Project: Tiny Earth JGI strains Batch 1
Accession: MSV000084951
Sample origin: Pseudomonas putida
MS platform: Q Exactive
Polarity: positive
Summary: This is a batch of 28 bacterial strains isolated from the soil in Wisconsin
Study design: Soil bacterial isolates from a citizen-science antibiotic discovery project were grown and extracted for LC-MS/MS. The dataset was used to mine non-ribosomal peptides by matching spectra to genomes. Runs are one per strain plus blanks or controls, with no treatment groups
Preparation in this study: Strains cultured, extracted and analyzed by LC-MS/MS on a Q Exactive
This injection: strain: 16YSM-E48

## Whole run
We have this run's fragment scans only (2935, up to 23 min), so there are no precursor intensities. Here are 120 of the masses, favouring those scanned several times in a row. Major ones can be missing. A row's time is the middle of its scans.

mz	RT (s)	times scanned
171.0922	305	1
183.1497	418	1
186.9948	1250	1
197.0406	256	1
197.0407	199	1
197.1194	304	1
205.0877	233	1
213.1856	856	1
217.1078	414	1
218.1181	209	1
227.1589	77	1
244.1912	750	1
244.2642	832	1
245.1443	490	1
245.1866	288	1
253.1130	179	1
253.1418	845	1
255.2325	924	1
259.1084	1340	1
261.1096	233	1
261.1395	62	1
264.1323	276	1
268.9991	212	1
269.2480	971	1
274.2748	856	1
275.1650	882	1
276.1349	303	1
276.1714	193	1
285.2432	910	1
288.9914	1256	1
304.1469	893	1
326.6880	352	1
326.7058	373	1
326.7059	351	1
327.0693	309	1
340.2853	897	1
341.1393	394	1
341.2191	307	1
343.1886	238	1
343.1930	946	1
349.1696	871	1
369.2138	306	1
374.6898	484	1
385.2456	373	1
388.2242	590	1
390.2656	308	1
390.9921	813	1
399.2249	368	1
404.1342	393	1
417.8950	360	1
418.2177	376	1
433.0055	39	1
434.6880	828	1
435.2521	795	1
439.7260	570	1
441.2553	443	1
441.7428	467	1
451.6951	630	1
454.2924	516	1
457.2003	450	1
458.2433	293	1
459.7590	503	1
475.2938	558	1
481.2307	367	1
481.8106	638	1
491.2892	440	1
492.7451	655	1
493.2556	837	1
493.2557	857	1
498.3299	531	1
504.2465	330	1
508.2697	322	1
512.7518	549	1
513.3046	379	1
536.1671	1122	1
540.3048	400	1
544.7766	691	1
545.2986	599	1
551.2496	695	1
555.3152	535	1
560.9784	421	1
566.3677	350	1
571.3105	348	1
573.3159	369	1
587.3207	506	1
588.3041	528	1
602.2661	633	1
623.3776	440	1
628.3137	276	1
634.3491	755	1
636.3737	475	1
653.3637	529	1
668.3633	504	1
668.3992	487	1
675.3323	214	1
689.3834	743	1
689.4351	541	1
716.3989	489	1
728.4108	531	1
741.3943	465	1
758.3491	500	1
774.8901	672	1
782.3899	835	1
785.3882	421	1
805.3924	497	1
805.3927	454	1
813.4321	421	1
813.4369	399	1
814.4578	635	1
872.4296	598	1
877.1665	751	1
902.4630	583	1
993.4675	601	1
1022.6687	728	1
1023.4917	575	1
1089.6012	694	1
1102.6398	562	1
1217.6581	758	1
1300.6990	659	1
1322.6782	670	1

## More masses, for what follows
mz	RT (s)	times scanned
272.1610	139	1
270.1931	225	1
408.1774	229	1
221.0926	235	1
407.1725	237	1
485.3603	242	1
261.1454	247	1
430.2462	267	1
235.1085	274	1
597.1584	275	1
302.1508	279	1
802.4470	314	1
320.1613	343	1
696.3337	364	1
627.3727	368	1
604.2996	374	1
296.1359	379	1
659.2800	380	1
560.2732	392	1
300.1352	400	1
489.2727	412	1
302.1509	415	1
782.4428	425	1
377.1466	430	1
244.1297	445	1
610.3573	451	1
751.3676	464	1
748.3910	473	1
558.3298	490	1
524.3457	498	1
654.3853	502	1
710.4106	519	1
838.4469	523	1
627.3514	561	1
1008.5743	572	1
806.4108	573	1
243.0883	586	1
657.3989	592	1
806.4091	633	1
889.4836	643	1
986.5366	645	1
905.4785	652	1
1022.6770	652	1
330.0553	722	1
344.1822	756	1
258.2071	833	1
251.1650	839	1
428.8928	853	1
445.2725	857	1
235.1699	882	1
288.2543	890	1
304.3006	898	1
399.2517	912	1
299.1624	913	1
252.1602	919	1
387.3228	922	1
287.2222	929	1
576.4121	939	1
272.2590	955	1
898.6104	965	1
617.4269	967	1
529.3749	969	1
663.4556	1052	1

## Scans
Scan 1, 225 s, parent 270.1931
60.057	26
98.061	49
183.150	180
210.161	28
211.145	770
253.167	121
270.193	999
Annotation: Tentatively cyclo(L-Leu-Arg), CC(C)CC1NC(=O)C(CCCNC(=N)N)NC1=O or a related isomer (C12H23N5O2, [M+H]+). Likely class: Carboxylic acids and derivatives.
Annotated peaks:
- 98.061 C5H8NO+
- 183.150 C10H19N2O+
- 211.145 C11H19N2O2+
- 253.167 C12H21N4O2+
- 270.193 C12H24N5O2+ (precursor)
Structure candidates for C12H23N5O2 [M+H]+, most likely first:
- 43% cyclo(L-Leu-Arg), CC(C)CC1NC(=O)C(CCCNC(=N)N)NC1=O
- 7% CCC(C)C1NC(=O)C(CCCNC(=N)N)NC1=O (in silico)
- 50% none of these

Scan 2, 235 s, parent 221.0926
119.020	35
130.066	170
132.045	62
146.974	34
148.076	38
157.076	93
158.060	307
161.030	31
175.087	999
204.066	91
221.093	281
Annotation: Tentatively Oxindolylalanine, NC(CC1C(=O)Nc2ccccc21)C(=O)O (C11H12N2O3, [M+H]+).
Annotated peaks:
- 130.066 C9H8N+
- 132.045 C8H6NO+
- 157.076 C10H9N2+
- 158.060 C10H8NO+
- 175.087 C10H11N2O+
- 204.066 C11H10NO3+
- 221.093 C11H13N2O3+ (precursor)
Structure candidates for C11H12N2O3 [M+H]+, most likely first:
- 64% Oxindolylalanine, NC(CC1C(=O)Nc2ccccc21)C(=O)O
- 4% O=C(O)C1CC2c3ccccc3NOC2N1
- 4% 2-(3-amino-2-oxo-3,4-dihydro-1H-quinolin-4-yl)acetic acid, NC1C(=O)Nc2ccccc2C1CC(=O)O
- 3% O=C(O)C1CC2(O)c3ccccc3NC2N1
- 25% none of these

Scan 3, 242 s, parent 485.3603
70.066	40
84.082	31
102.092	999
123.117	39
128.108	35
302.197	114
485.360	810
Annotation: [M+H]+ of C26H48N2O6, probably CC1(C)CC(OC(=O)CCC(=O)OC2CC(C)(C)N(CCO)C(C)(C)C2)CC(C)(C)N1CCO. Likely class: Piperidines.
Annotated peaks:
- 102.092 C5H12NO+
- 302.197 C15H28NO5+ (*OC(=O)CCC(=O)OC1CC(C)(C)N(CCO)C(C)(C)C1)
- 485.360 C26H49N2O6+ (precursor)
Structure candidates for C26H48N2O6 [M+H]+, most likely first:
- 72% CC1(C)CC(OC(=O)CCC(=O)OC2CC(C)(C)N(CCO)C(C)(C)C2)CC(C)(C)N1CCO
- 4% CCON1C(C)(C)CC(OC(=O)CCC(=O)OC2CC(C)(C)N(OCC)C(C)(C)C2)CC1(C)C
- 24% none of these

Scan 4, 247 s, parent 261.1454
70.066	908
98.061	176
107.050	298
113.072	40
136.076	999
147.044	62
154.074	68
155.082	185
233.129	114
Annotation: Tentatively gamma-Glutamylleucine, CC(C)CC(NC(=O)CCC(N)C(=O)O)C(=O)O or a related isomer (C11H20N2O5, [M+H]+). Likely class: Carboxylic acids and derivatives.
Annotated peaks:
- 70.066 C4H8N+
- 98.061 C5H8NO+
- 107.050 C7H7O+
- 136.076 C8H10NO+
- 147.044 C9H7O2+
- 155.082 C7H11N2O2+
Structure candidates for C11H20N2O5 [M+H]+, most likely first:
- 21% gamma-Glutamylleucine, CC(C)CC(NC(=O)CCC(N)C(=O)O)C(=O)O
- 5% gamma-Glu-Ile, CCC(C)C(NC(=O)CCC(N)C(=O)O)C(=O)O
- 74% none of these

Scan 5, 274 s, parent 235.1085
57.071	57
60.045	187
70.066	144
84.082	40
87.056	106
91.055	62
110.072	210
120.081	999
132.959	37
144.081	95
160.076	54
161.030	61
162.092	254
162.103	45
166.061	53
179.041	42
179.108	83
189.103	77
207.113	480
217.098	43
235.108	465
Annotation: Tentatively CYCLO(-PHE-SER), O=C1NC(Cc2ccccc2)C(=O)NC1CO or a related isomer (C12H14N2O3, [M+H]+). Likely class: Carboxylic acids and derivatives.
Annotated peaks:
- 57.071 C4H9+
- 60.045 C2H6NO+
- 70.066 C4H8N+
- 87.056 C3H7N2O+
- 91.055 C7H7+
- 120.081 C8H10N+
- 144.081 C10H10N+
- 160.076 C10H10NO+
- 162.092 C10H12NO+
- 179.108 C11H15O2+
- 189.103 C11H13N2O+
- 207.113 C11H15N2O2+
- 217.098 C12H13N2O2+
- 235.108 C12H15N2O3+ (precursor)

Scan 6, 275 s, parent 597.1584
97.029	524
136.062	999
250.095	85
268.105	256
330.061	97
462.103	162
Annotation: Tentatively Nc1ncnc2c1ncn2C1OC(COP(=O)(O)OC2C(CO)OC(n3cnc4c(N)ncnc43)C2O)C(O)C1O or a related isomer (C20H25N10O10P, [M+H]+).
Annotated peaks:
- 97.029 C5H5O2+
- 136.062 C5H6N5+
- 250.095 C10H12N5O3+
- 330.061 C10H13N5O6P+
Structure candidates for C20H25N10O10P [M+H]+, most likely first:
- 32% Nc1ncnc2c1ncn2C1OC(COP(=O)(O)OC2C(CO)OC(n3cnc4c(N)ncnc43)C2O)C(O)C1O
- 10% Nc1ncnc2c1ncn2C1OC(COP(=O)(O)OC2C(O)C(CO)OC2n2cnc3c(N)ncnc32)C(O)C1O
- 4% Nc1ncnc2c1ncn2C1OC(COP(=O)(O)OCC2OC(n3cnc4c(N)ncnc43)C(O)C2O)C(O)C1O
- 4% COC1OC(n2cnc3c(N)ncnc32)C(O)C1OP(=O)(O)OCC1OC(n2cnc3c(N)ncnc32)C(O)C1O
- 50% none of these

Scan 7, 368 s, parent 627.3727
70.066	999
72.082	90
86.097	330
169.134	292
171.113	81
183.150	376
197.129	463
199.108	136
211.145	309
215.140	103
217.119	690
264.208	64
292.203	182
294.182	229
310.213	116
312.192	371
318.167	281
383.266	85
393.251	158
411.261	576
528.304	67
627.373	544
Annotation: Tentatively CCC(C)C(NC(=O)C1CCCN1C(=O)C(N)C(C)C)C(=O)NC(C(=O)N1CCCC1C(=O)NC(C(=O)O)C(C)O)C(C)O or a related isomer (C29H50N6O9, [M+H]+). Likely class: Polypeptides.
Annotated peaks:
- 70.066 C4H8N+
- 72.082 C4H10N+
- 86.097 C5H12N+
- 169.134 C9H17N2O+
- 171.113 C8H15N2O2+
- 183.150 C10H19N2O+
- 197.129 C10H17N2O2+
- 199.108 C9H15N2O3+
- 211.145 C11H19N2O2+
- 215.140 C10H19N2O3+
- 217.119 C9H17N2O4+
- 264.208 C15H26N3O+
- 292.203 C16H26N3O2+
- 294.182 C15H24N3O3+
- 310.213 C16H28N3O3+
- 312.192 C15H26N3O4+
- 318.167 C13H24N3O6+
- 393.251 C20H33N4O4+
- 528.304 C24H42N5O8+
- 627.373 C29H51N6O9+ (precursor)
Structure candidates for C29H50N6O9 [M+H]+, most likely first:
- 12% CCC(C)C(NC(=O)C1CCCN1C(=O)C(N)C(C)C)C(=O)NC(C(=O)N1CCCC1C(=O)NC(C(=O)O)C(C)O)C(C)O
- 3% CC(C)CC(NC(=O)C1CCCN1C(=O)C(N)C(C)C)C(=O)NC(C(=O)N1CCCC1C(=O)NC(C(=O)O)C(C)O)C(C)O (in silico)
- 85% none of these

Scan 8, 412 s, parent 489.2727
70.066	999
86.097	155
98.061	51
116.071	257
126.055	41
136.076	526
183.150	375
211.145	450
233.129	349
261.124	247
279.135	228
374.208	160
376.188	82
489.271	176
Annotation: Tentatively CC(C)CC(N)C(=O)N1CCCC1C(=O)NC(Cc1ccc(O)cc1)C(=O)N1CCCC1C(=O)O or a related isomer (C25H36N4O6, [M+H]+). Likely class: Polypeptides.
Annotated peaks:
- 70.066 C4H8N+
- 86.097 C5H12N+
- 98.061 C5H8NO+
- 116.071 C5H10NO2+
- 126.055 C6H8NO2+
- 136.076 C8H10NO+
- 183.150 C10H19N2O+
- 211.145 C11H19N2O2+
- 233.129 C13H17N2O2+
- 261.124 C14H17N2O3+
- 279.135 C14H19N2O4+
- 374.208 C20H28N3O4+
- 376.188 C19H26N3O5+
- 489.271 C25H37N4O6+ (precursor)

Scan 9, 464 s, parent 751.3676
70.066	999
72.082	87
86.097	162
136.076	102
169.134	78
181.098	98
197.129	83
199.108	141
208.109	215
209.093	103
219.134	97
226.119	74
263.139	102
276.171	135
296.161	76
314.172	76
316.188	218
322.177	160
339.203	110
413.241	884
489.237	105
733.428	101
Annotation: Tentatively CC(C)C(NC(=O)C(N)Cc1ccc(O)cc1)C(=O)N1CCCC1C(=O)NC(CCC(=O)O)C(=O)N1CCCC1C(=O)NC(Cc1ccccc1)C(=O)O or a related isomer (C38H50N6O10, [M+H]+).
Annotated peaks:
- 70.066 C4H8N+
- 72.082 C4H10N+
- 86.097 C5H12N+
- 136.076 C8H10NO+
- 169.134 C9H17N2O+
- 181.098 C9H13N2O2+
- 197.129 C10H17N2O2+
- 199.108 C9H15N2O3+
- 208.109 C10H14N3O2+
- 209.093 C10H13N2O3+
- 219.134 C9H19N2O4+
- 226.119 C10H16N3O3+
- 263.139 C14H19N2O3+
- 276.171 C15H22N3O2+
- 296.161 C14H22N3O4+
- 314.172 C14H24N3O5+
- 316.188 C14H26N3O5+
- 322.177 C16H24N3O4+
- 489.237 C24H33N4O7+

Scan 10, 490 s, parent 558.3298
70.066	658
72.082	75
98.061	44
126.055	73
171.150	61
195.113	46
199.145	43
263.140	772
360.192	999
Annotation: Tentatively CC(C)C(N)C(=O)NC(C(=O)N1CCCC1C(=O)N1CCCC1C(=O)NC(Cc1ccccc1)C(=O)O)C(C)C or a related isomer (C29H43N5O6, [M+H]+). Likely class: Polypeptides.
Annotated peaks:
- 70.066 C4H8N+
- 72.082 C4H10N+
- 98.061 C5H8NO+
- 126.055 C6H8NO2+
- 171.150 C9H19N2O+
- 195.113 C10H15N2O2+
- 199.145 C10H19N2O2+
- 263.140 C14H19N2O3+
- 360.192 C19H26N3O4+

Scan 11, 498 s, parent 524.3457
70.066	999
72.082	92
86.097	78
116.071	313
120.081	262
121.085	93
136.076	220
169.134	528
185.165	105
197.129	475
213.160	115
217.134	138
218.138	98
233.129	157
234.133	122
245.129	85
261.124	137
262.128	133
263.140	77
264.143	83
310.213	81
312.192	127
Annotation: Tentatively CC(C)CC(NC(=O)C(N)C(C)C)C(=O)N1CCCC1C(=O)NC(C(=O)N1CCCC1C(=O)O)C(C)C or a related isomer (C26H45N5O6, [M+H]+). Likely class: Polypeptides.
Annotated peaks:
- 70.066 C4H8N+
- 72.082 C4H10N+
- 86.097 C5H12N+
- 116.071 C5H10NO2+
- 120.081 C8H10N+
- 136.076 C8H10NO+
- 169.134 C9H17N2O+
- 185.165 C10H21N2O+
- 197.129 C10H17N2O2+
- 213.160 C11H21N2O2+
- 217.134 C13H17N2O+
- 233.129 C13H17N2O2+
- 245.129 C14H17N2O2+
- 261.124 C14H17N2O3+
- 263.140 C14H19N2O3+
- 310.213 C16H28N3O3+
- 312.192 C15H26N3O4+
Structure candidates for C26H45N5O6 [M+H]+, most likely first:
- 16% CC(C)CC(NC(=O)C(N)C(C)C)C(=O)N1CCCC1C(=O)NC(C(=O)N1CCCC1C(=O)O)C(C)C
- 84% none of these

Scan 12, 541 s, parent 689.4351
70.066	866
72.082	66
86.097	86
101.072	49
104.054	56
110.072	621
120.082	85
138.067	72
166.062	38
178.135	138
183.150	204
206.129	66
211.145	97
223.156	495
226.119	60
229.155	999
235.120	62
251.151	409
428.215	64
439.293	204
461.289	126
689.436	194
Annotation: Tentatively CC(C)CC(NC(=O)C1CCCN1C(=O)C(CC(C)C)NC(=O)C1CCCN1C(=O)C(CC(C)C)NC(=O)C(N)Cc1cnc[nH]1)C(=O)O or a related isomer (C34H56N8O7, [M+H]+).
Annotated peaks:
- 70.066 C4H8N+
- 72.082 C4H10N+
- 86.097 C5H12N+
- 101.072 C4H9N2O+
- 110.072 C5H8N3+
- 120.082 C8H10N+
- 138.067 C6H8N3O+
- 178.135 C10H16N3+
- 183.150 C10H19N2O+
- 206.129 C11H16N3O+
- 211.145 C11H19N2O2+
- 223.156 C11H19N4O+
- 226.119 C10H16N3O3+
- 229.155 C11H21N2O3+
- 235.120 C11H15N4O2+
- 251.151 C12H19N4O2+
- 428.215 C18H30N5O7+
- 439.293 C22H39N4O5+
- 461.289 C23H37N6O4+
- 689.436 C34H57N8O7+ (precursor)
Structure candidates for C34H56N8O7 [M+H]+, most likely first:
- 31% CC(C)CC(NC(=O)C1CCCN1C(=O)C(CC(C)C)NC(=O)C1CCCN1C(=O)C(CC(C)C)NC(=O)C(N)Cc1cnc[nH]1)C(=O)O
- 4% CC(C)CC(N)C(=O)NC(Cc1cnc[nH]1)C(=O)NC(CC(C)C)C(=O)N1CCCC1C(=O)NC(CC(C)C)C(=O)N1CCCC1C(=O)O
- 65% none of these

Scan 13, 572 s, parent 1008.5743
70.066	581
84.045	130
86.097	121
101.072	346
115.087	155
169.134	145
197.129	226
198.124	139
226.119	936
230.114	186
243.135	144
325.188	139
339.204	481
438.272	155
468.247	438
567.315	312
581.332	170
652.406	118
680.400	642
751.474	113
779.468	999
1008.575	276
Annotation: Tentatively CCC(C)C(NC(=O)C(CCC(=O)O)NC(=O)C(CC(C)C)NC(=O)C(CCC(N)=O)NC(=O)C1CCCN1C(=O)C(N)C(C)C)C(=O)NC(C(=O)N1CCCC1C(=O)NC(CC(N)=O)C(=O)O)C(C)C or a related isomer (C46H77N11O14, [M+H]+).
Annotated peaks:
- 70.066 C4H8N+
- 84.045 C4H6NO+
- 86.097 C5H12N+
- 101.072 C4H9N2O+
- 115.087 C5H11N2O+
- 169.134 C9H17N2O+
- 197.129 C10H17N2O2+
- 198.124 C9H16N3O2+
- 226.119 C10H16N3O3+
- 230.114 C9H16N3O4+
- 243.135 C11H19N2O4+
- 339.204 C16H27N4O4+
- 1008.575 C46H78N11O14+ (precursor)
Structure candidates for C46H77N11O14 [M+H]+, most likely first:
- 24% CCC(C)C(NC(=O)C(CCC(=O)O)NC(=O)C(CC(C)C)NC(=O)C(CCC(N)=O)NC(=O)C1CCCN1C(=O)C(N)C(C)C)C(=O)NC(C(=O)N1CCCC1C(=O)NC(CC(N)=O)C(=O)O)C(C)C
- 76% none of these

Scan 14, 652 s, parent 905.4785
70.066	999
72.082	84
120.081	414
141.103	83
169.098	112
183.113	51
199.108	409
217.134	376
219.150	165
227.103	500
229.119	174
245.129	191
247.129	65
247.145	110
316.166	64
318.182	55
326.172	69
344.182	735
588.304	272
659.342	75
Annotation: Likely CC(NC(=O)C(NC(=O)C(N)Cc1ccccc1)C(C)C)C(=O)N1CCCC1C(=O)NC(Cc1ccccc1)C(=O)N1CCCC1C(=O)NC(CCC(=O)O)C(=O)NC(C(=O)O)C(C)C or a close isomer (C46H64N8O11, [M+H]+).
Annotated peaks:
- 70.066 C4H8N+
- 72.082 C4H10N+
- 120.081 C8H10N+
- 141.103 C7H13N2O+
- 169.098 C8H13N2O2+
- 183.113 C9H15N2O2+
- 199.108 C9H15N2O3+
- 217.134 C13H17N2O+
- 219.150 C13H19N2O+
- 227.103 C10H15N2O4+
- 229.119 C10H17N2O4+
- 245.129 C14H17N2O2+
- 247.129 C10H19N2O5+
- 247.145 C14H19N2O2+
- 318.182 C17H24N3O3+
- 326.172 C15H24N3O5+
- 344.182 C15H26N3O6+
- 588.304 C29H42N5O8+
- 659.342 C32H47N6O9+

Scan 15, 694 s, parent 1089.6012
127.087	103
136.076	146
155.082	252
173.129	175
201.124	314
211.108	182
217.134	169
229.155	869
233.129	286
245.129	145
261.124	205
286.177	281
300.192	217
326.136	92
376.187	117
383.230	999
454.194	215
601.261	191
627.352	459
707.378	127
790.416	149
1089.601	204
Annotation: Tentatively CCC(C)C(NC(=O)C1CCCN1C(=O)CNC(=O)C1CCCN1C(=O)C(Cc1ccccc1)NC(=O)C1CCCN1C(=O)C(Cc1ccc(O)cc1)NC(=O)C(NC(=O)C(CC(C)C)NC(=O)C(N)CO)C(C)C)C(=O)O or a related isomer (C55H80N10O13, [M+H]+).
Annotated peaks:
- 127.087 C6H11N2O+
- 136.076 C8H10NO+
- 155.082 C7H11N2O2+
- 173.129 C8H17N2O2+
- 201.124 C9H17N2O3+
- 211.108 C10H15N2O3+
- 217.134 C13H17N2O+
- 229.155 C11H21N2O3+
- 233.129 C13H17N2O2+
- 245.129 C14H17N2O2+
- 261.124 C14H17N2O3+
- 286.177 C13H24N3O4+
- 300.192 C14H26N3O4+
- 376.187 C19H26N3O5+
- 1089.601 C55H81N10O13+ (precursor)

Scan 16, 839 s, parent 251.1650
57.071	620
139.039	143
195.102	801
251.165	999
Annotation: [M+H]+ of C15H22O3, probably 3,5-Di-Tert-Butyl-4-Hydroxybenzoic Acid, CC(C)(C)c1cc(C(=O)O)cc(C(C)(C)C)c1O. Likely class: Benzene and substituted derivatives.
Annotated peaks:
- 57.071 C4H9+ (*C(C)(C)C)
- 139.039 C7H7O3+
- 195.102 C11H15O3+ (*c1cc(C(=O)O)cc(C(C)(C)C)c1O)
- 251.165 C15H23O3+ (precursor)
Structure candidates for C15H22O3 [M+H]+, most likely first:
- 70% 3,5-Di-Tert-Butyl-4-Hydroxybenzoic Acid, CC(C)(C)c1cc(C(=O)O)cc(C(C)(C)C)c1O
- 30% none of these

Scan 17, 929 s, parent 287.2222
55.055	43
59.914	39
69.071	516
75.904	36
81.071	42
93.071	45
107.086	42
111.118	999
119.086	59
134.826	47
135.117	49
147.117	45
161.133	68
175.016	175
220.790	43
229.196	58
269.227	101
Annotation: [M+H]+ of C16H30O4, probably 2,2,4-Trimethyl-1,3-pentadienol diisobutyrate, CC(C)C(=O)OCC(C)(C)C(OC(=O)C(C)C)C(C)C. Likely class: Carboxylic acids and derivatives.
Annotated peaks:
- 55.055 C4H7+
- 69.071 C5H9+
- 81.071 C6H9+
- 93.071 C7H9+
- 107.086 C8H11+
- 111.118 C8H15+
- 119.086 C9H11+
- 135.117 C10H15+
- 147.117 C11H15+
Structure candidates for C16H30O4 [M+H]+, most likely first:
- 88% 2,2,4-Trimethyl-1,3-pentadienol diisobutyrate, CC(C)C(=O)OCC(C)(C)C(OC(=O)C(C)C)C(C)C
- 12% none of these

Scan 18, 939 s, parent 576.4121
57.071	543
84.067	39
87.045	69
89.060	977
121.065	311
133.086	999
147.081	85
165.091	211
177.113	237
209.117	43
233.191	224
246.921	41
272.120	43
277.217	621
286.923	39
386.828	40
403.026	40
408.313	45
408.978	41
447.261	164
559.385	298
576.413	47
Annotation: Tentatively Anapoe-X-114, CC(C)(C)CC(C)(C)c1ccc(OCCOCCOCCOCCOCCOCCOCCOCCO)cc1 (C30H54O9, [M+NH4]+).
Annotated peaks:
- 57.071 C4H9+
- 87.045 C4H7O2+
- 89.060 C4H9O2+
- 121.065 C8H9O+
- 133.086 C6H13O3+
- 147.081 C10H11O+
- 165.091 C10H13O2+
- 177.113 C8H17O4+
- 209.117 C12H17O3+
- 233.191 C16H25O+
- 277.217 C18H29O2+
- 447.261 C22H39O9+
- 559.385 C30H55O9+
- 576.413 C30H58NO9+ (precursor)
Structure candidates for C30H54O9 [M+NH4]+, most likely first:
- 53% Anapoe-X-114, CC(C)(C)CC(C)(C)c1ccc(OCCOCCOCCOCCOCCOCCOCCOCCO)cc1
- 11% CCCCCCCCc1ccc(OCCOCCOCCOCCOCCOCCOCCOCCO)cc1
- 36% none of these

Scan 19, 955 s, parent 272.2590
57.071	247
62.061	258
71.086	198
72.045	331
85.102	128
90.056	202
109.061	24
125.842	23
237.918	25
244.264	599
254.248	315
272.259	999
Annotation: N-acylethanolamine; NAE 14:0; C16H33NO2; [M+H]+. The spectrum gives chain length, not branching or attachment site.
Annotated peaks:
- 57.071 C4H9+
- 62.061 C2H8NO+
- 71.086 C5H11+
- 72.045 C3H6NO+
- 85.102 C6H13+
- 90.056 C3H8NO2+
- 244.264 C15H34NO+
- 254.248 C16H32NO+
- 272.259 C16H34NO2+ (precursor)

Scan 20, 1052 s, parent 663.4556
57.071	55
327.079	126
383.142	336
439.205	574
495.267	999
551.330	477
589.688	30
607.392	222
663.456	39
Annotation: Neutral formula C42H63O4P ([M+H]+); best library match Tris(2,4-di-tert-butylphenyl)phosphate, SMILES CC(C)(C)c1ccc(OP(=O)(Oc2ccc(C(C)(C)C)cc2C(C)(C)C)Oc2ccc(C(C)(C)C)cc2C(C)(C)C)c(C(C)(C)C)c1. No standard was run, so an isomer is possible. (Organic acids and derivatives / Organic phosphoric acids and derivatives).
Annotated peaks:
- 383.142 C22H24O4P+
- 439.205 C26H32O4P+
- 495.267 C30H40O4P+
- 551.330 C34H48O4P+
- 607.392 C38H56O4P+
- 663.456 C42H64O4P+ (precursor)

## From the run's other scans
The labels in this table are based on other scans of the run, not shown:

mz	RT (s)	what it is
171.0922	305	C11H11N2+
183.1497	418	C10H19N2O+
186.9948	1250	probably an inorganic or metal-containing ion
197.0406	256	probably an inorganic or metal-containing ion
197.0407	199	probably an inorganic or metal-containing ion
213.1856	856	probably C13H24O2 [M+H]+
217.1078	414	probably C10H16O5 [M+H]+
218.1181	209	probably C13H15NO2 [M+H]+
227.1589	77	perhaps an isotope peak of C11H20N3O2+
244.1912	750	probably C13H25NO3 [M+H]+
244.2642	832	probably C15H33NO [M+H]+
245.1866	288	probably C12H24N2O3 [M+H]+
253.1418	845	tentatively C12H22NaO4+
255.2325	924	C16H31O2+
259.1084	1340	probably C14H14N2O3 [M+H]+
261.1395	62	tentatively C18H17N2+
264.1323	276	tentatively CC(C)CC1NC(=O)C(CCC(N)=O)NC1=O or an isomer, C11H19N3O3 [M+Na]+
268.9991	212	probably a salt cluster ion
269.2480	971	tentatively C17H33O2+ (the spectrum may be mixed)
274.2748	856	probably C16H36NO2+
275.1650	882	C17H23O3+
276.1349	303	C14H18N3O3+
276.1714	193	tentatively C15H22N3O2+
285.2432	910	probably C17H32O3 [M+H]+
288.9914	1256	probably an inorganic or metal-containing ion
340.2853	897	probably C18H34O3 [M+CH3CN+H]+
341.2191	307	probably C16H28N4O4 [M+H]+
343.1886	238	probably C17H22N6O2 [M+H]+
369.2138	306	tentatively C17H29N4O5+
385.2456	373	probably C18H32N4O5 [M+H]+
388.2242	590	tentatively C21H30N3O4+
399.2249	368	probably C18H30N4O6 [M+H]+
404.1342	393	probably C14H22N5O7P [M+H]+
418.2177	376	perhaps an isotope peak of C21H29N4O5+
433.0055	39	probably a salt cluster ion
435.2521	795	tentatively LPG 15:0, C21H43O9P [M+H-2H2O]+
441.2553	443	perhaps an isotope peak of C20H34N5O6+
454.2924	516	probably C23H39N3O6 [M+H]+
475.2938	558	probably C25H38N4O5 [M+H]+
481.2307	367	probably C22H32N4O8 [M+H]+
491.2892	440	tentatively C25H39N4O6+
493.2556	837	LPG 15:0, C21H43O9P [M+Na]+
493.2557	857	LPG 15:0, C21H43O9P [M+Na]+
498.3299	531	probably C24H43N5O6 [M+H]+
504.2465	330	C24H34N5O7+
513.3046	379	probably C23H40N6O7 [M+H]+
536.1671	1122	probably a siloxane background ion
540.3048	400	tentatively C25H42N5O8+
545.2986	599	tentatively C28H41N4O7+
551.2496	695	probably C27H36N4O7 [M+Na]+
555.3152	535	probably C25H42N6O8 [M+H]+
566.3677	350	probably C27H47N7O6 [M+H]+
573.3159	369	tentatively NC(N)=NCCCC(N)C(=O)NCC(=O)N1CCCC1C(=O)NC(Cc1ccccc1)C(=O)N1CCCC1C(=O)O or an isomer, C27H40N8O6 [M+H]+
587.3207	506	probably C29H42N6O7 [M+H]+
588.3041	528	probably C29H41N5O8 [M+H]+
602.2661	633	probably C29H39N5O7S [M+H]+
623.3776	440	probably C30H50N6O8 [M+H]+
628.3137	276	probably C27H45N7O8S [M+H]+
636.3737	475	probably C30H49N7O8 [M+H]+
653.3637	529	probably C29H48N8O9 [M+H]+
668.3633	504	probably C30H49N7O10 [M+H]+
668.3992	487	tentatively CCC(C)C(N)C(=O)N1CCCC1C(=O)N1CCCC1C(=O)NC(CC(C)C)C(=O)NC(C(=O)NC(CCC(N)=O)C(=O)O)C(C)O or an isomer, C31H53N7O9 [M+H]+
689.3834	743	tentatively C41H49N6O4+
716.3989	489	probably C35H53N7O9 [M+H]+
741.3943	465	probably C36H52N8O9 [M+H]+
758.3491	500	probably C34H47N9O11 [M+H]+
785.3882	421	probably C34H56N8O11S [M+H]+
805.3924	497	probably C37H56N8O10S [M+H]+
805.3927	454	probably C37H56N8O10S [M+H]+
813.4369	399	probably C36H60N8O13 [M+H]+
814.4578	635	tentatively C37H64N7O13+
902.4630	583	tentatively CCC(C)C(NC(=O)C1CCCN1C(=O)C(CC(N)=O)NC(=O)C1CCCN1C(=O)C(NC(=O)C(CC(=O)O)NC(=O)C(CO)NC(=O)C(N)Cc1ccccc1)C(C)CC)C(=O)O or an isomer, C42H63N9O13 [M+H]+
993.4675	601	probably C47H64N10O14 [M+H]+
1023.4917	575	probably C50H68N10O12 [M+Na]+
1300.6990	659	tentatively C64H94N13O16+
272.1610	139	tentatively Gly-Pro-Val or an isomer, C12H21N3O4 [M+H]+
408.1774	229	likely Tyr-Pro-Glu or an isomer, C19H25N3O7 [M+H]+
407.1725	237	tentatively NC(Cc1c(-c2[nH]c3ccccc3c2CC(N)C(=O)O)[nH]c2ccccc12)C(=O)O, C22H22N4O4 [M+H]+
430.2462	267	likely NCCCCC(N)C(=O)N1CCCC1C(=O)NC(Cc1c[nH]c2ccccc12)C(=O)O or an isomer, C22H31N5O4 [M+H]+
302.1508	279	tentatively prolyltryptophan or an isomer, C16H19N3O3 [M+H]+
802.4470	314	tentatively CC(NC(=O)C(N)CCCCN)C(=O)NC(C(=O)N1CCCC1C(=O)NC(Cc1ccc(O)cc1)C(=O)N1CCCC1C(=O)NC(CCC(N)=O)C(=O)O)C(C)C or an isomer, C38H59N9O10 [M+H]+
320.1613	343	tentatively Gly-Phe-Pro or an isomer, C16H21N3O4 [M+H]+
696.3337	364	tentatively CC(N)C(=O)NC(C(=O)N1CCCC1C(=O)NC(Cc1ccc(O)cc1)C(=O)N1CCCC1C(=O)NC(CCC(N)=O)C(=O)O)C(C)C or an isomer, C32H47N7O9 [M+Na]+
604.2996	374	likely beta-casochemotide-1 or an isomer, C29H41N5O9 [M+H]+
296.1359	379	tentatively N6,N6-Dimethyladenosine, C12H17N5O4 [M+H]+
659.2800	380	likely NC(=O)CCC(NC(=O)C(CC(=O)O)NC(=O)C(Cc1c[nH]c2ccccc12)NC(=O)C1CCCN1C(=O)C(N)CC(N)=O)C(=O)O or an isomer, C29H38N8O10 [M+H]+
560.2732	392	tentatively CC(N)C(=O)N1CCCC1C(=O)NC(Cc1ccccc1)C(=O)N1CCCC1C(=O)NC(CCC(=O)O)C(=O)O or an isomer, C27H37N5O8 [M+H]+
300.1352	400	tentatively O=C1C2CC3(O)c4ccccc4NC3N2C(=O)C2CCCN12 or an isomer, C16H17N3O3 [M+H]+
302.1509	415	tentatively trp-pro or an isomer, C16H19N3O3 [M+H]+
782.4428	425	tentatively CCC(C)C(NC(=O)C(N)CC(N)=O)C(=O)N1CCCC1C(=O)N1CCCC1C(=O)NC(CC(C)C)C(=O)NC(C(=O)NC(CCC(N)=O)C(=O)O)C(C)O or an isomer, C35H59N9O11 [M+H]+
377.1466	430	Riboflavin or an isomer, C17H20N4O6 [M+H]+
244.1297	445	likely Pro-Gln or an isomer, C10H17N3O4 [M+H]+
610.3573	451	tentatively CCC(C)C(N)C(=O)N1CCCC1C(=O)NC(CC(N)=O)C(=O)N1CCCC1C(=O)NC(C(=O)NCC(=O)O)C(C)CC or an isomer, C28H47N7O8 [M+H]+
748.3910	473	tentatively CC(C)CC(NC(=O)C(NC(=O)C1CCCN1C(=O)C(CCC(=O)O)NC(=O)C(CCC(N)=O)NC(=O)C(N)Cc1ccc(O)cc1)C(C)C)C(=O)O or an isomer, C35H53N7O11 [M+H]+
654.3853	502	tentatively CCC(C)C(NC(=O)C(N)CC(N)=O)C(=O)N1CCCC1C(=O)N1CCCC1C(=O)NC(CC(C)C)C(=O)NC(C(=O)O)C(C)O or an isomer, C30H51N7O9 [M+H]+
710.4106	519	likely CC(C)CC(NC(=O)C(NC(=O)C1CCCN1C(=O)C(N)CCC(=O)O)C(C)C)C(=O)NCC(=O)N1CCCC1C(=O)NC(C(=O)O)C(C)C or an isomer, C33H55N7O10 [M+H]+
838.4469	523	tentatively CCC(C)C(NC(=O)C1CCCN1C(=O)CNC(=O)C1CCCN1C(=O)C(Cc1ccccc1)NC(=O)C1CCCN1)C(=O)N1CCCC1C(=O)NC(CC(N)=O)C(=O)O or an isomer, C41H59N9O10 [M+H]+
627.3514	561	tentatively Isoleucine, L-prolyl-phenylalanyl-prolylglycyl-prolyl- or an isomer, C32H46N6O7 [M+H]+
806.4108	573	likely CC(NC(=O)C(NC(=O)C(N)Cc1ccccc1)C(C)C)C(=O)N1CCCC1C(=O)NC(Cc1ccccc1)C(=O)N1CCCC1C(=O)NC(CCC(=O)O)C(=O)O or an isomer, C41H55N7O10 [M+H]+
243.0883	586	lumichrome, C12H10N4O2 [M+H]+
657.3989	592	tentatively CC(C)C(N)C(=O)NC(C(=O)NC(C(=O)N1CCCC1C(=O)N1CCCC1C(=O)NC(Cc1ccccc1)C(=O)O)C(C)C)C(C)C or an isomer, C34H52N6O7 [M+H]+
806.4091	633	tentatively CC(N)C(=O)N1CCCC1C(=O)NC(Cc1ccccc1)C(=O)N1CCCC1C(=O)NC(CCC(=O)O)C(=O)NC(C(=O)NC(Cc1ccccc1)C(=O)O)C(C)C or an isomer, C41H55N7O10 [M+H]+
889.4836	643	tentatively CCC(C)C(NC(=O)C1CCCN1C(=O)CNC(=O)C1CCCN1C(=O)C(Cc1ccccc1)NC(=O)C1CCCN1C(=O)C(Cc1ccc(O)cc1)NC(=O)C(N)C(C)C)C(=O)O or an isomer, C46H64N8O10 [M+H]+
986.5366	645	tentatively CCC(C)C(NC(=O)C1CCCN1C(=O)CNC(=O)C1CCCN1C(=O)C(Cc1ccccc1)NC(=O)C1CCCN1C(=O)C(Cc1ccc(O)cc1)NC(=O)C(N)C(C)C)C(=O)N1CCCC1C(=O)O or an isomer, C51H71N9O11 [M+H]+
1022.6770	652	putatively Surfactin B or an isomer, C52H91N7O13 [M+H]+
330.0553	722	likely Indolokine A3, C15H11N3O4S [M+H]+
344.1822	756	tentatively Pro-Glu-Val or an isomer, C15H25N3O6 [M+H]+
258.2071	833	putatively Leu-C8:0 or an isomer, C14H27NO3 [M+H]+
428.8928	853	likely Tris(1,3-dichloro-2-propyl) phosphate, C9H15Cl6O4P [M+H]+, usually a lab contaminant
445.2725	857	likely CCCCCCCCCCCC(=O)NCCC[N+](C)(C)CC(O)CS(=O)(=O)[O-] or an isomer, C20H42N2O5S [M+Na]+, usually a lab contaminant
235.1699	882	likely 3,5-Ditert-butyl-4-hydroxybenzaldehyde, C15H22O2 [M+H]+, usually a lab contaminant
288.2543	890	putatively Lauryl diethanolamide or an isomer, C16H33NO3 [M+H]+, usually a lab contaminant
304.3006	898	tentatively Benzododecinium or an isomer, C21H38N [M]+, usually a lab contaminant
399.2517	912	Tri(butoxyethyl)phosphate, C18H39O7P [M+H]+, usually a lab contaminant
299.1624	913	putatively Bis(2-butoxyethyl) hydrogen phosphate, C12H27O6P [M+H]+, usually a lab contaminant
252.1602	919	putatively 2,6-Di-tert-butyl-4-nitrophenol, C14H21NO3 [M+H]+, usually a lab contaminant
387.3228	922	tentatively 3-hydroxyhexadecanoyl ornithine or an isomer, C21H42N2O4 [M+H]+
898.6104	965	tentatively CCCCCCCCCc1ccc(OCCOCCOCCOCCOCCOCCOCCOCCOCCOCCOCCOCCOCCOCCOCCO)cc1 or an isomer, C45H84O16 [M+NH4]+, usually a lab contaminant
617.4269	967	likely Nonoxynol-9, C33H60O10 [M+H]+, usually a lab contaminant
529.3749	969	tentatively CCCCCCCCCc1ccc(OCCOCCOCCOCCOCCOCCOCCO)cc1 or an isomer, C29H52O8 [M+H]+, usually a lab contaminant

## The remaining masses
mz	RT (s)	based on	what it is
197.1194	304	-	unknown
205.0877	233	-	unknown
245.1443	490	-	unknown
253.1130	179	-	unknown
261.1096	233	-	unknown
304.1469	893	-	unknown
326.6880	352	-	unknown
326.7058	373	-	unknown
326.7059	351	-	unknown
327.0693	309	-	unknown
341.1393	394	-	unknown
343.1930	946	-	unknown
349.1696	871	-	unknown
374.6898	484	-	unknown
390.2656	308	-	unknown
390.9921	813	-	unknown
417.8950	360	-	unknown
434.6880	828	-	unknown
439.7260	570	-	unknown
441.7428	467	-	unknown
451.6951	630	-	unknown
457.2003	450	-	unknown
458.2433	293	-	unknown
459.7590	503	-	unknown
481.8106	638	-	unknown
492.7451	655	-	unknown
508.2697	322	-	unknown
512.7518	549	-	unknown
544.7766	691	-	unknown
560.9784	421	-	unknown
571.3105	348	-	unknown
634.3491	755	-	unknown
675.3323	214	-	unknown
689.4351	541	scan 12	tentatively CC(C)CC(NC(=O)C1CCCN1C(=O)C(CC(C)C)NC(=O)C1CCCN1C(=O)C(CC(C)C)NC(=O)C(N)Cc1cnc[nH]1)C(=O)O or an isomer, C34H56N8O7 [M+H]+
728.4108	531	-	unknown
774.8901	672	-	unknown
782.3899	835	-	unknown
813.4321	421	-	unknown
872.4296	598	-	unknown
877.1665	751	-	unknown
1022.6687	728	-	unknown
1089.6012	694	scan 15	tentatively CCC(C)C(NC(=O)C1CCCN1C(=O)CNC(=O)C1CCCN1C(=O)C(Cc1ccccc1)NC(=O)C1CCCN1C(=O)C(Cc1ccc(O)cc1)NC(=O)C(NC(=O)C(CC(C)C)NC(=O)C(N)CO)C(C)C)C(=O)O or an isomer, C55H80N10O13 [M+H]+
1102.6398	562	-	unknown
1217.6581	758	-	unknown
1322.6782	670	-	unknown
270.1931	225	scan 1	tentatively cyclo(L-Leu-Arg) or an isomer, C12H23N5O2 [M+H]+
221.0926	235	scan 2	tentatively Oxindolylalanine, C11H12N2O3 [M+H]+
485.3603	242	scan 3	likely CC1(C)CC(OC(=O)CCC(=O)OC2CC(C)(C)N(CCO)C(C)(C)C2)CC(C)(C)N1CCO, C26H48N2O6 [M+H]+, usually a lab contaminant
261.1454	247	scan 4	tentatively gamma-Glutamylleucine or an isomer, C11H20N2O5 [M+H]+
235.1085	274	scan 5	tentatively CYCLO(-PHE-SER) or an isomer, C12H14N2O3 [M+H]+
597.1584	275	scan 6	tentatively Nc1ncnc2c1ncn2C1OC(COP(=O)(O)OC2C(CO)OC(n3cnc4c(N)ncnc43)C2O)C(O)C1O or an isomer, C20H25N10O10P [M+H]+
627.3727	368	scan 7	tentatively CCC(C)C(NC(=O)C1CCCN1C(=O)C(N)C(C)C)C(=O)NC(C(=O)N1CCCC1C(=O)NC(C(=O)O)C(C)O)C(C)O or an isomer, C29H50N6O9 [M+H]+
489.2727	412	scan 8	tentatively CC(C)CC(N)C(=O)N1CCCC1C(=O)NC(Cc1ccc(O)cc1)C(=O)N1CCCC1C(=O)O or an isomer, C25H36N4O6 [M+H]+
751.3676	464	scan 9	tentatively CC(C)C(NC(=O)C(N)Cc1ccc(O)cc1)C(=O)N1CCCC1C(=O)NC(CCC(=O)O)C(=O)N1CCCC1C(=O)NC(Cc1ccccc1)C(=O)O or an isomer, C38H50N6O10 [M+H]+
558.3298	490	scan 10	tentatively CC(C)C(N)C(=O)NC(C(=O)N1CCCC1C(=O)N1CCCC1C(=O)NC(Cc1ccccc1)C(=O)O)C(C)C or an isomer, C29H43N5O6 [M+H]+
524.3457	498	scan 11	tentatively CC(C)CC(NC(=O)C(N)C(C)C)C(=O)N1CCCC1C(=O)NC(C(=O)N1CCCC1C(=O)O)C(C)C or an isomer, C26H45N5O6 [M+H]+
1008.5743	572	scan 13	tentatively CCC(C)C(NC(=O)C(CCC(=O)O)NC(=O)C(CC(C)C)NC(=O)C(CCC(N)=O)NC(=O)C1CCCN1C(=O)C(N)C(C)C)C(=O)NC(C(=O)N1CCCC1C(=O)NC(CC(N)=O)C(=O)O)C(C)C or an isomer, C46H77N11O14 [M+H]+
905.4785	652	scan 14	likely CC(NC(=O)C(NC(=O)C(N)Cc1ccccc1)C(C)C)C(=O)N1CCCC1C(=O)NC(Cc1ccccc1)C(=O)N1CCCC1C(=O)NC(CCC(=O)O)C(=O)NC(C(=O)O)C(C)C or an isomer, C46H64N8O11 [M+H]+
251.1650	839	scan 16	likely 3,5-Di-Tert-Butyl-4-Hydroxybenzoic Acid, C15H22O3 [M+H]+, usually a lab contaminant
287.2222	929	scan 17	likely 2,2,4-Trimethyl-1,3-pentadienol diisobutyrate, C16H30O4 [M+H]+, usually a lab contaminant
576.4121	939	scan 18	tentatively Anapoe-X-114, C30H54O9 [M+NH4]+, usually a lab contaminant
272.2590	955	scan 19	NAE 14:0, C16H33NO2 [M+H]+
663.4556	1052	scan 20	putatively Tris(2,4-di-tert-butylphenyl)phosphate, C42H63O4P [M+H]+, usually a lab contaminant

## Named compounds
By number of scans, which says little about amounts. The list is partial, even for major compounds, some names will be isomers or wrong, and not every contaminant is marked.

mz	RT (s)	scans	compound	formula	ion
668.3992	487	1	tentatively CCC(C)C(N)C(=O)N1CCCC1C(=O)N1CCCC1C(=O)NC(CC(C)C)C(=O)NC(C(=O)NC(CCC(N)=O)C(=O)O)C(C)O or an isomer	C31H53N7O9	[M+H]+
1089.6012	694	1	tentatively CCC(C)C(NC(=O)C1CCCN1C(=O)CNC(=O)C1CCCN1C(=O)C(Cc1ccccc1)NC(=O)C1CCCN1C(=O)C(Cc1ccc(O)cc1)NC(=O)C(NC(=O)C(CC(C)C)NC(=O)C(N)CO)C(C)C)C(=O)O or an isomer	C55H80N10O13	[M+H]+
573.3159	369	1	tentatively NC(N)=NCCCC(N)C(=O)NCC(=O)N1CCCC1C(=O)NC(Cc1ccccc1)C(=O)N1CCCC1C(=O)O or an isomer	C27H40N8O6	[M+H]+
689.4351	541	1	tentatively CC(C)CC(NC(=O)C1CCCN1C(=O)C(CC(C)C)NC(=O)C1CCCN1C(=O)C(CC(C)C)NC(=O)C(N)Cc1cnc[nH]1)C(=O)O or an isomer	C34H56N8O7	[M+H]+
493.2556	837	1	LPG 15:0	C21H43O9P	[M+Na]+
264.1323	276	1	tentatively CC(C)CC1NC(=O)C(CCC(N)=O)NC1=O or an isomer	C11H19N3O3	[M+Na]+
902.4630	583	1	tentatively CCC(C)C(NC(=O)C1CCCN1C(=O)C(CC(N)=O)NC(=O)C1CCCN1C(=O)C(NC(=O)C(CC(=O)O)NC(=O)C(CO)NC(=O)C(N)Cc1ccccc1)C(C)CC)C(=O)O or an isomer	C42H63N9O13	[M+H]+
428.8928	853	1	likely Tris(1,3-dichloro-2-propyl) phosphate, usually a lab contaminant	C9H15Cl6O4P	[M+H]+
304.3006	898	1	tentatively Benzododecinium or an isomer, usually a lab contaminant	C21H38N	[M]+
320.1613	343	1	tentatively Gly-Phe-Pro or an isomer	C16H21N3O4	[M+H]+
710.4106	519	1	likely CC(C)CC(NC(=O)C(NC(=O)C1CCCN1C(=O)C(N)CCC(=O)O)C(C)C)C(=O)NCC(=O)N1CCCC1C(=O)NC(C(=O)O)C(C)C or an isomer	C33H55N7O10	[M+H]+
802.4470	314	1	tentatively CC(NC(=O)C(N)CCCCN)C(=O)NC(C(=O)N1CCCC1C(=O)NC(Cc1ccc(O)cc1)C(=O)N1CCCC1C(=O)NC(CCC(N)=O)C(=O)O)C(C)C or an isomer	C38H59N9O10	[M+H]+
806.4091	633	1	tentatively CC(N)C(=O)N1CCCC1C(=O)NC(Cc1ccccc1)C(=O)N1CCCC1C(=O)NC(CCC(=O)O)C(=O)NC(C(=O)NC(Cc1ccccc1)C(=O)O)C(C)C or an isomer	C41H55N7O10	[M+H]+
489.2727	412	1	tentatively CC(C)CC(N)C(=O)N1CCCC1C(=O)NC(Cc1ccc(O)cc1)C(=O)N1CCCC1C(=O)O or an isomer	C25H36N4O6	[M+H]+
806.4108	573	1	likely CC(NC(=O)C(NC(=O)C(N)Cc1ccccc1)C(C)C)C(=O)N1CCCC1C(=O)NC(Cc1ccccc1)C(=O)N1CCCC1C(=O)NC(CCC(=O)O)C(=O)O or an isomer	C41H55N7O10	[M+H]+
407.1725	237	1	tentatively NC(Cc1c(-c2[nH]c3ccccc3c2CC(N)C(=O)O)[nH]c2ccccc12)C(=O)O	C22H22N4O4	[M+H]+
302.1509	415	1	tentatively trp-pro or an isomer	C16H19N3O3	[M+H]+
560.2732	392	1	tentatively CC(N)C(=O)N1CCCC1C(=O)NC(Cc1ccccc1)C(=O)N1CCCC1C(=O)NC(CCC(=O)O)C(=O)O or an isomer	C27H37N5O8	[M+H]+
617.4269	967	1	likely Nonoxynol-9, usually a lab contaminant	C33H60O10	[M+H]+
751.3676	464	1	tentatively CC(C)C(NC(=O)C(N)Cc1ccc(O)cc1)C(=O)N1CCCC1C(=O)NC(CCC(=O)O)C(=O)N1CCCC1C(=O)NC(Cc1ccccc1)C(=O)O or an isomer	C38H50N6O10	[M+H]+
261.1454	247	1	tentatively gamma-Glutamylleucine or an isomer	C11H20N2O5	[M+H]+
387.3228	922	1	tentatively 3-hydroxyhexadecanoyl ornithine or an isomer	C21H42N2O4	[M+H]+
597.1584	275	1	tentatively Nc1ncnc2c1ncn2C1OC(COP(=O)(O)OC2C(CO)OC(n3cnc4c(N)ncnc43)C2O)C(O)C1O or an isomer	C20H25N10O10P	[M+H]+
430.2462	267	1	likely NCCCCC(N)C(=O)N1CCCC1C(=O)NC(Cc1c[nH]c2ccccc12)C(=O)O or an isomer	C22H31N5O4	[M+H]+
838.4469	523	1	tentatively CCC(C)C(NC(=O)C1CCCN1C(=O)CNC(=O)C1CCCN1C(=O)C(Cc1ccccc1)NC(=O)C1CCCN1)C(=O)N1CCCC1C(=O)NC(CC(N)=O)C(=O)O or an isomer	C41H59N9O10	[M+H]+
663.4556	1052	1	putatively Tris(2,4-di-tert-butylphenyl)phosphate, usually a lab contaminant	C42H63O4P	[M+H]+
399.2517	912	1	Tri(butoxyethyl)phosphate, usually a lab contaminant	C18H39O7P	[M+H]+
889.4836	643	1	tentatively CCC(C)C(NC(=O)C1CCCN1C(=O)CNC(=O)C1CCCN1C(=O)C(Cc1ccccc1)NC(=O)C1CCCN1C(=O)C(Cc1ccc(O)cc1)NC(=O)C(N)C(C)C)C(=O)O or an isomer	C46H64N8O10	[M+H]+
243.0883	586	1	lumichrome	C12H10N4O2	[M+H]+
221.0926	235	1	tentatively Oxindolylalanine	C11H12N2O3	[M+H]+
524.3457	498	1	tentatively CC(C)CC(NC(=O)C(N)C(C)C)C(=O)N1CCCC1C(=O)NC(C(=O)N1CCCC1C(=O)O)C(C)C or an isomer	C26H45N5O6	[M+H]+
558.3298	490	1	tentatively CC(C)C(N)C(=O)NC(C(=O)N1CCCC1C(=O)N1CCCC1C(=O)NC(Cc1ccccc1)C(=O)O)C(C)C or an isomer	C29H43N5O6	[M+H]+
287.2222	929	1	likely 2,2,4-Trimethyl-1,3-pentadienol diisobutyrate, usually a lab contaminant	C16H30O4	[M+H]+
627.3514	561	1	tentatively Isoleucine, L-prolyl-phenylalanyl-prolylglycyl-prolyl- or an isomer	C32H46N6O7	[M+H]+
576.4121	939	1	tentatively Anapoe-X-114, usually a lab contaminant	C30H54O9	[M+NH4]+
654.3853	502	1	tentatively CCC(C)C(NC(=O)C(N)CC(N)=O)C(=O)N1CCCC1C(=O)N1CCCC1C(=O)NC(CC(C)C)C(=O)NC(C(=O)O)C(C)O or an isomer	C30H51N7O9	[M+H]+
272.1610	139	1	tentatively Gly-Pro-Val or an isomer	C12H21N3O4	[M+H]+
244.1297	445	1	likely Pro-Gln or an isomer	C10H17N3O4	[M+H]+
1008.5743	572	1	tentatively CCC(C)C(NC(=O)C(CCC(=O)O)NC(=O)C(CC(C)C)NC(=O)C(CCC(N)=O)NC(=O)C1CCCN1C(=O)C(N)C(C)C)C(=O)NC(C(=O)N1CCCC1C(=O)NC(CC(N)=O)C(=O)O)C(C)C or an isomer	C46H77N11O14	[M+H]+
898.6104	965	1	tentatively CCCCCCCCCc1ccc(OCCOCCOCCOCCOCCOCCOCCOCCOCCOCCOCCOCCOCCOCCOCCO)cc1 or an isomer, usually a lab contaminant	C45H84O16	[M+NH4]+
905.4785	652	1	likely CC(NC(=O)C(NC(=O)C(N)Cc1ccccc1)C(C)C)C(=O)N1CCCC1C(=O)NC(Cc1ccccc1)C(=O)N1CCCC1C(=O)NC(CCC(=O)O)C(=O)NC(C(=O)O)C(C)C or an isomer	C46H64N8O11	[M+H]+
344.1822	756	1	tentatively Pro-Glu-Val or an isomer	C15H25N3O6	[M+H]+
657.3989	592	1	tentatively CC(C)C(N)C(=O)NC(C(=O)NC(C(=O)N1CCCC1C(=O)N1CCCC1C(=O)NC(Cc1ccccc1)C(=O)O)C(C)C)C(C)C or an isomer	C34H52N6O7	[M+H]+
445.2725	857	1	likely CCCCCCCCCCCC(=O)NCCC[N+](C)(C)CC(O)CS(=O)(=O)[O-] or an isomer, usually a lab contaminant	C20H42N2O5S	[M+Na]+
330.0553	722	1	likely Indolokine A3	C15H11N3O4S	[M+H]+
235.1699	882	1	likely 3,5-Ditert-butyl-4-hydroxybenzaldehyde, usually a lab contaminant	C15H22O2	[M+H]+
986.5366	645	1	tentatively CCC(C)C(NC(=O)C1CCCN1C(=O)CNC(=O)C1CCCN1C(=O)C(Cc1ccccc1)NC(=O)C1CCCN1C(=O)C(Cc1ccc(O)cc1)NC(=O)C(N)C(C)C)C(=O)N1CCCC1C(=O)O or an isomer	C51H71N9O11	[M+H]+
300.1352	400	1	tentatively O=C1C2CC3(O)c4ccccc4NC3N2C(=O)C2CCCN12 or an isomer	C16H17N3O3	[M+H]+
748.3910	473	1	tentatively CC(C)CC(NC(=O)C(NC(=O)C1CCCN1C(=O)C(CCC(=O)O)NC(=O)C(CCC(N)=O)NC(=O)C(N)Cc1ccc(O)cc1)C(C)C)C(=O)O or an isomer	C35H53N7O11	[M+H]+
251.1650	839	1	likely 3,5-Di-Tert-Butyl-4-Hydroxybenzoic Acid, usually a lab contaminant	C15H22O3	[M+H]+
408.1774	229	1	likely Tyr-Pro-Glu or an isomer	C19H25N3O7	[M+H]+
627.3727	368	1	tentatively CCC(C)C(NC(=O)C1CCCN1C(=O)C(N)C(C)C)C(=O)NC(C(=O)N1CCCC1C(=O)NC(C(=O)O)C(C)O)C(C)O or an isomer	C29H50N6O9	[M+H]+
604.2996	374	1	likely beta-casochemotide-1 or an isomer	C29H41N5O9	[M+H]+
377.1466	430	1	Riboflavin or an isomer	C17H20N4O6	[M+H]+
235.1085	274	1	tentatively CYCLO(-PHE-SER) or an isomer	C12H14N2O3	[M+H]+
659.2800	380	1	likely NC(=O)CCC(NC(=O)C(CC(=O)O)NC(=O)C(Cc1c[nH]c2ccccc12)NC(=O)C1CCCN1C(=O)C(N)CC(N)=O)C(=O)O or an isomer	C29H38N8O10	[M+H]+
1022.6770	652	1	putatively Surfactin B or an isomer	C52H91N7O13	[M+H]+
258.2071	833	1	putatively Leu-C8:0 or an isomer	C14H27NO3	[M+H]+
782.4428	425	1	tentatively CCC(C)C(NC(=O)C(N)CC(N)=O)C(=O)N1CCCC1C(=O)N1CCCC1C(=O)NC(CC(C)C)C(=O)NC(C(=O)NC(CCC(N)=O)C(=O)O)C(C)O or an isomer	C35H59N9O11	[M+H]+
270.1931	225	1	tentatively cyclo(L-Leu-Arg) or an isomer	C12H23N5O2	[M+H]+
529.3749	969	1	tentatively CCCCCCCCCc1ccc(OCCOCCOCCOCCOCCOCCOCCO)cc1 or an isomer, usually a lab contaminant	C29H52O8	[M+H]+
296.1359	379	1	tentatively N6,N6-Dimethyladenosine	C12H17N5O4	[M+H]+
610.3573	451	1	tentatively CCC(C)C(N)C(=O)N1CCCC1C(=O)NC(CC(N)=O)C(=O)N1CCCC1C(=O)NC(C(=O)NCC(=O)O)C(C)CC or an isomer	C28H47N7O8	[M+H]+
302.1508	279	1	tentatively prolyltryptophan or an isomer	C16H19N3O3	[M+H]+
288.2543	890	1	putatively Lauryl diethanolamide or an isomer, usually a lab contaminant	C16H33NO3	[M+H]+
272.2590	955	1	NAE 14:0	C16H33NO2	[M+H]+
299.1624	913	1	putatively Bis(2-butoxyethyl) hydrogen phosphate, usually a lab contaminant	C12H27O6P	[M+H]+
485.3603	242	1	likely CC1(C)CC(OC(=O)CCC(=O)OC2CC(C)(C)N(CCO)C(C)(C)C2)CC(C)(C)N1CCO, usually a lab contaminant	C26H48N2O6	[M+H]+
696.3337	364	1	tentatively CC(N)C(=O)NC(C(=O)N1CCCC1C(=O)NC(Cc1ccc(O)cc1)C(=O)N1CCCC1C(=O)NC(CCC(N)=O)C(=O)O)C(C)C or an isomer	C32H47N7O9	[M+Na]+
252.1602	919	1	putatively 2,6-Di-tert-butyl-4-nitrophenol, usually a lab contaminant	C14H21NO3	[M+H]+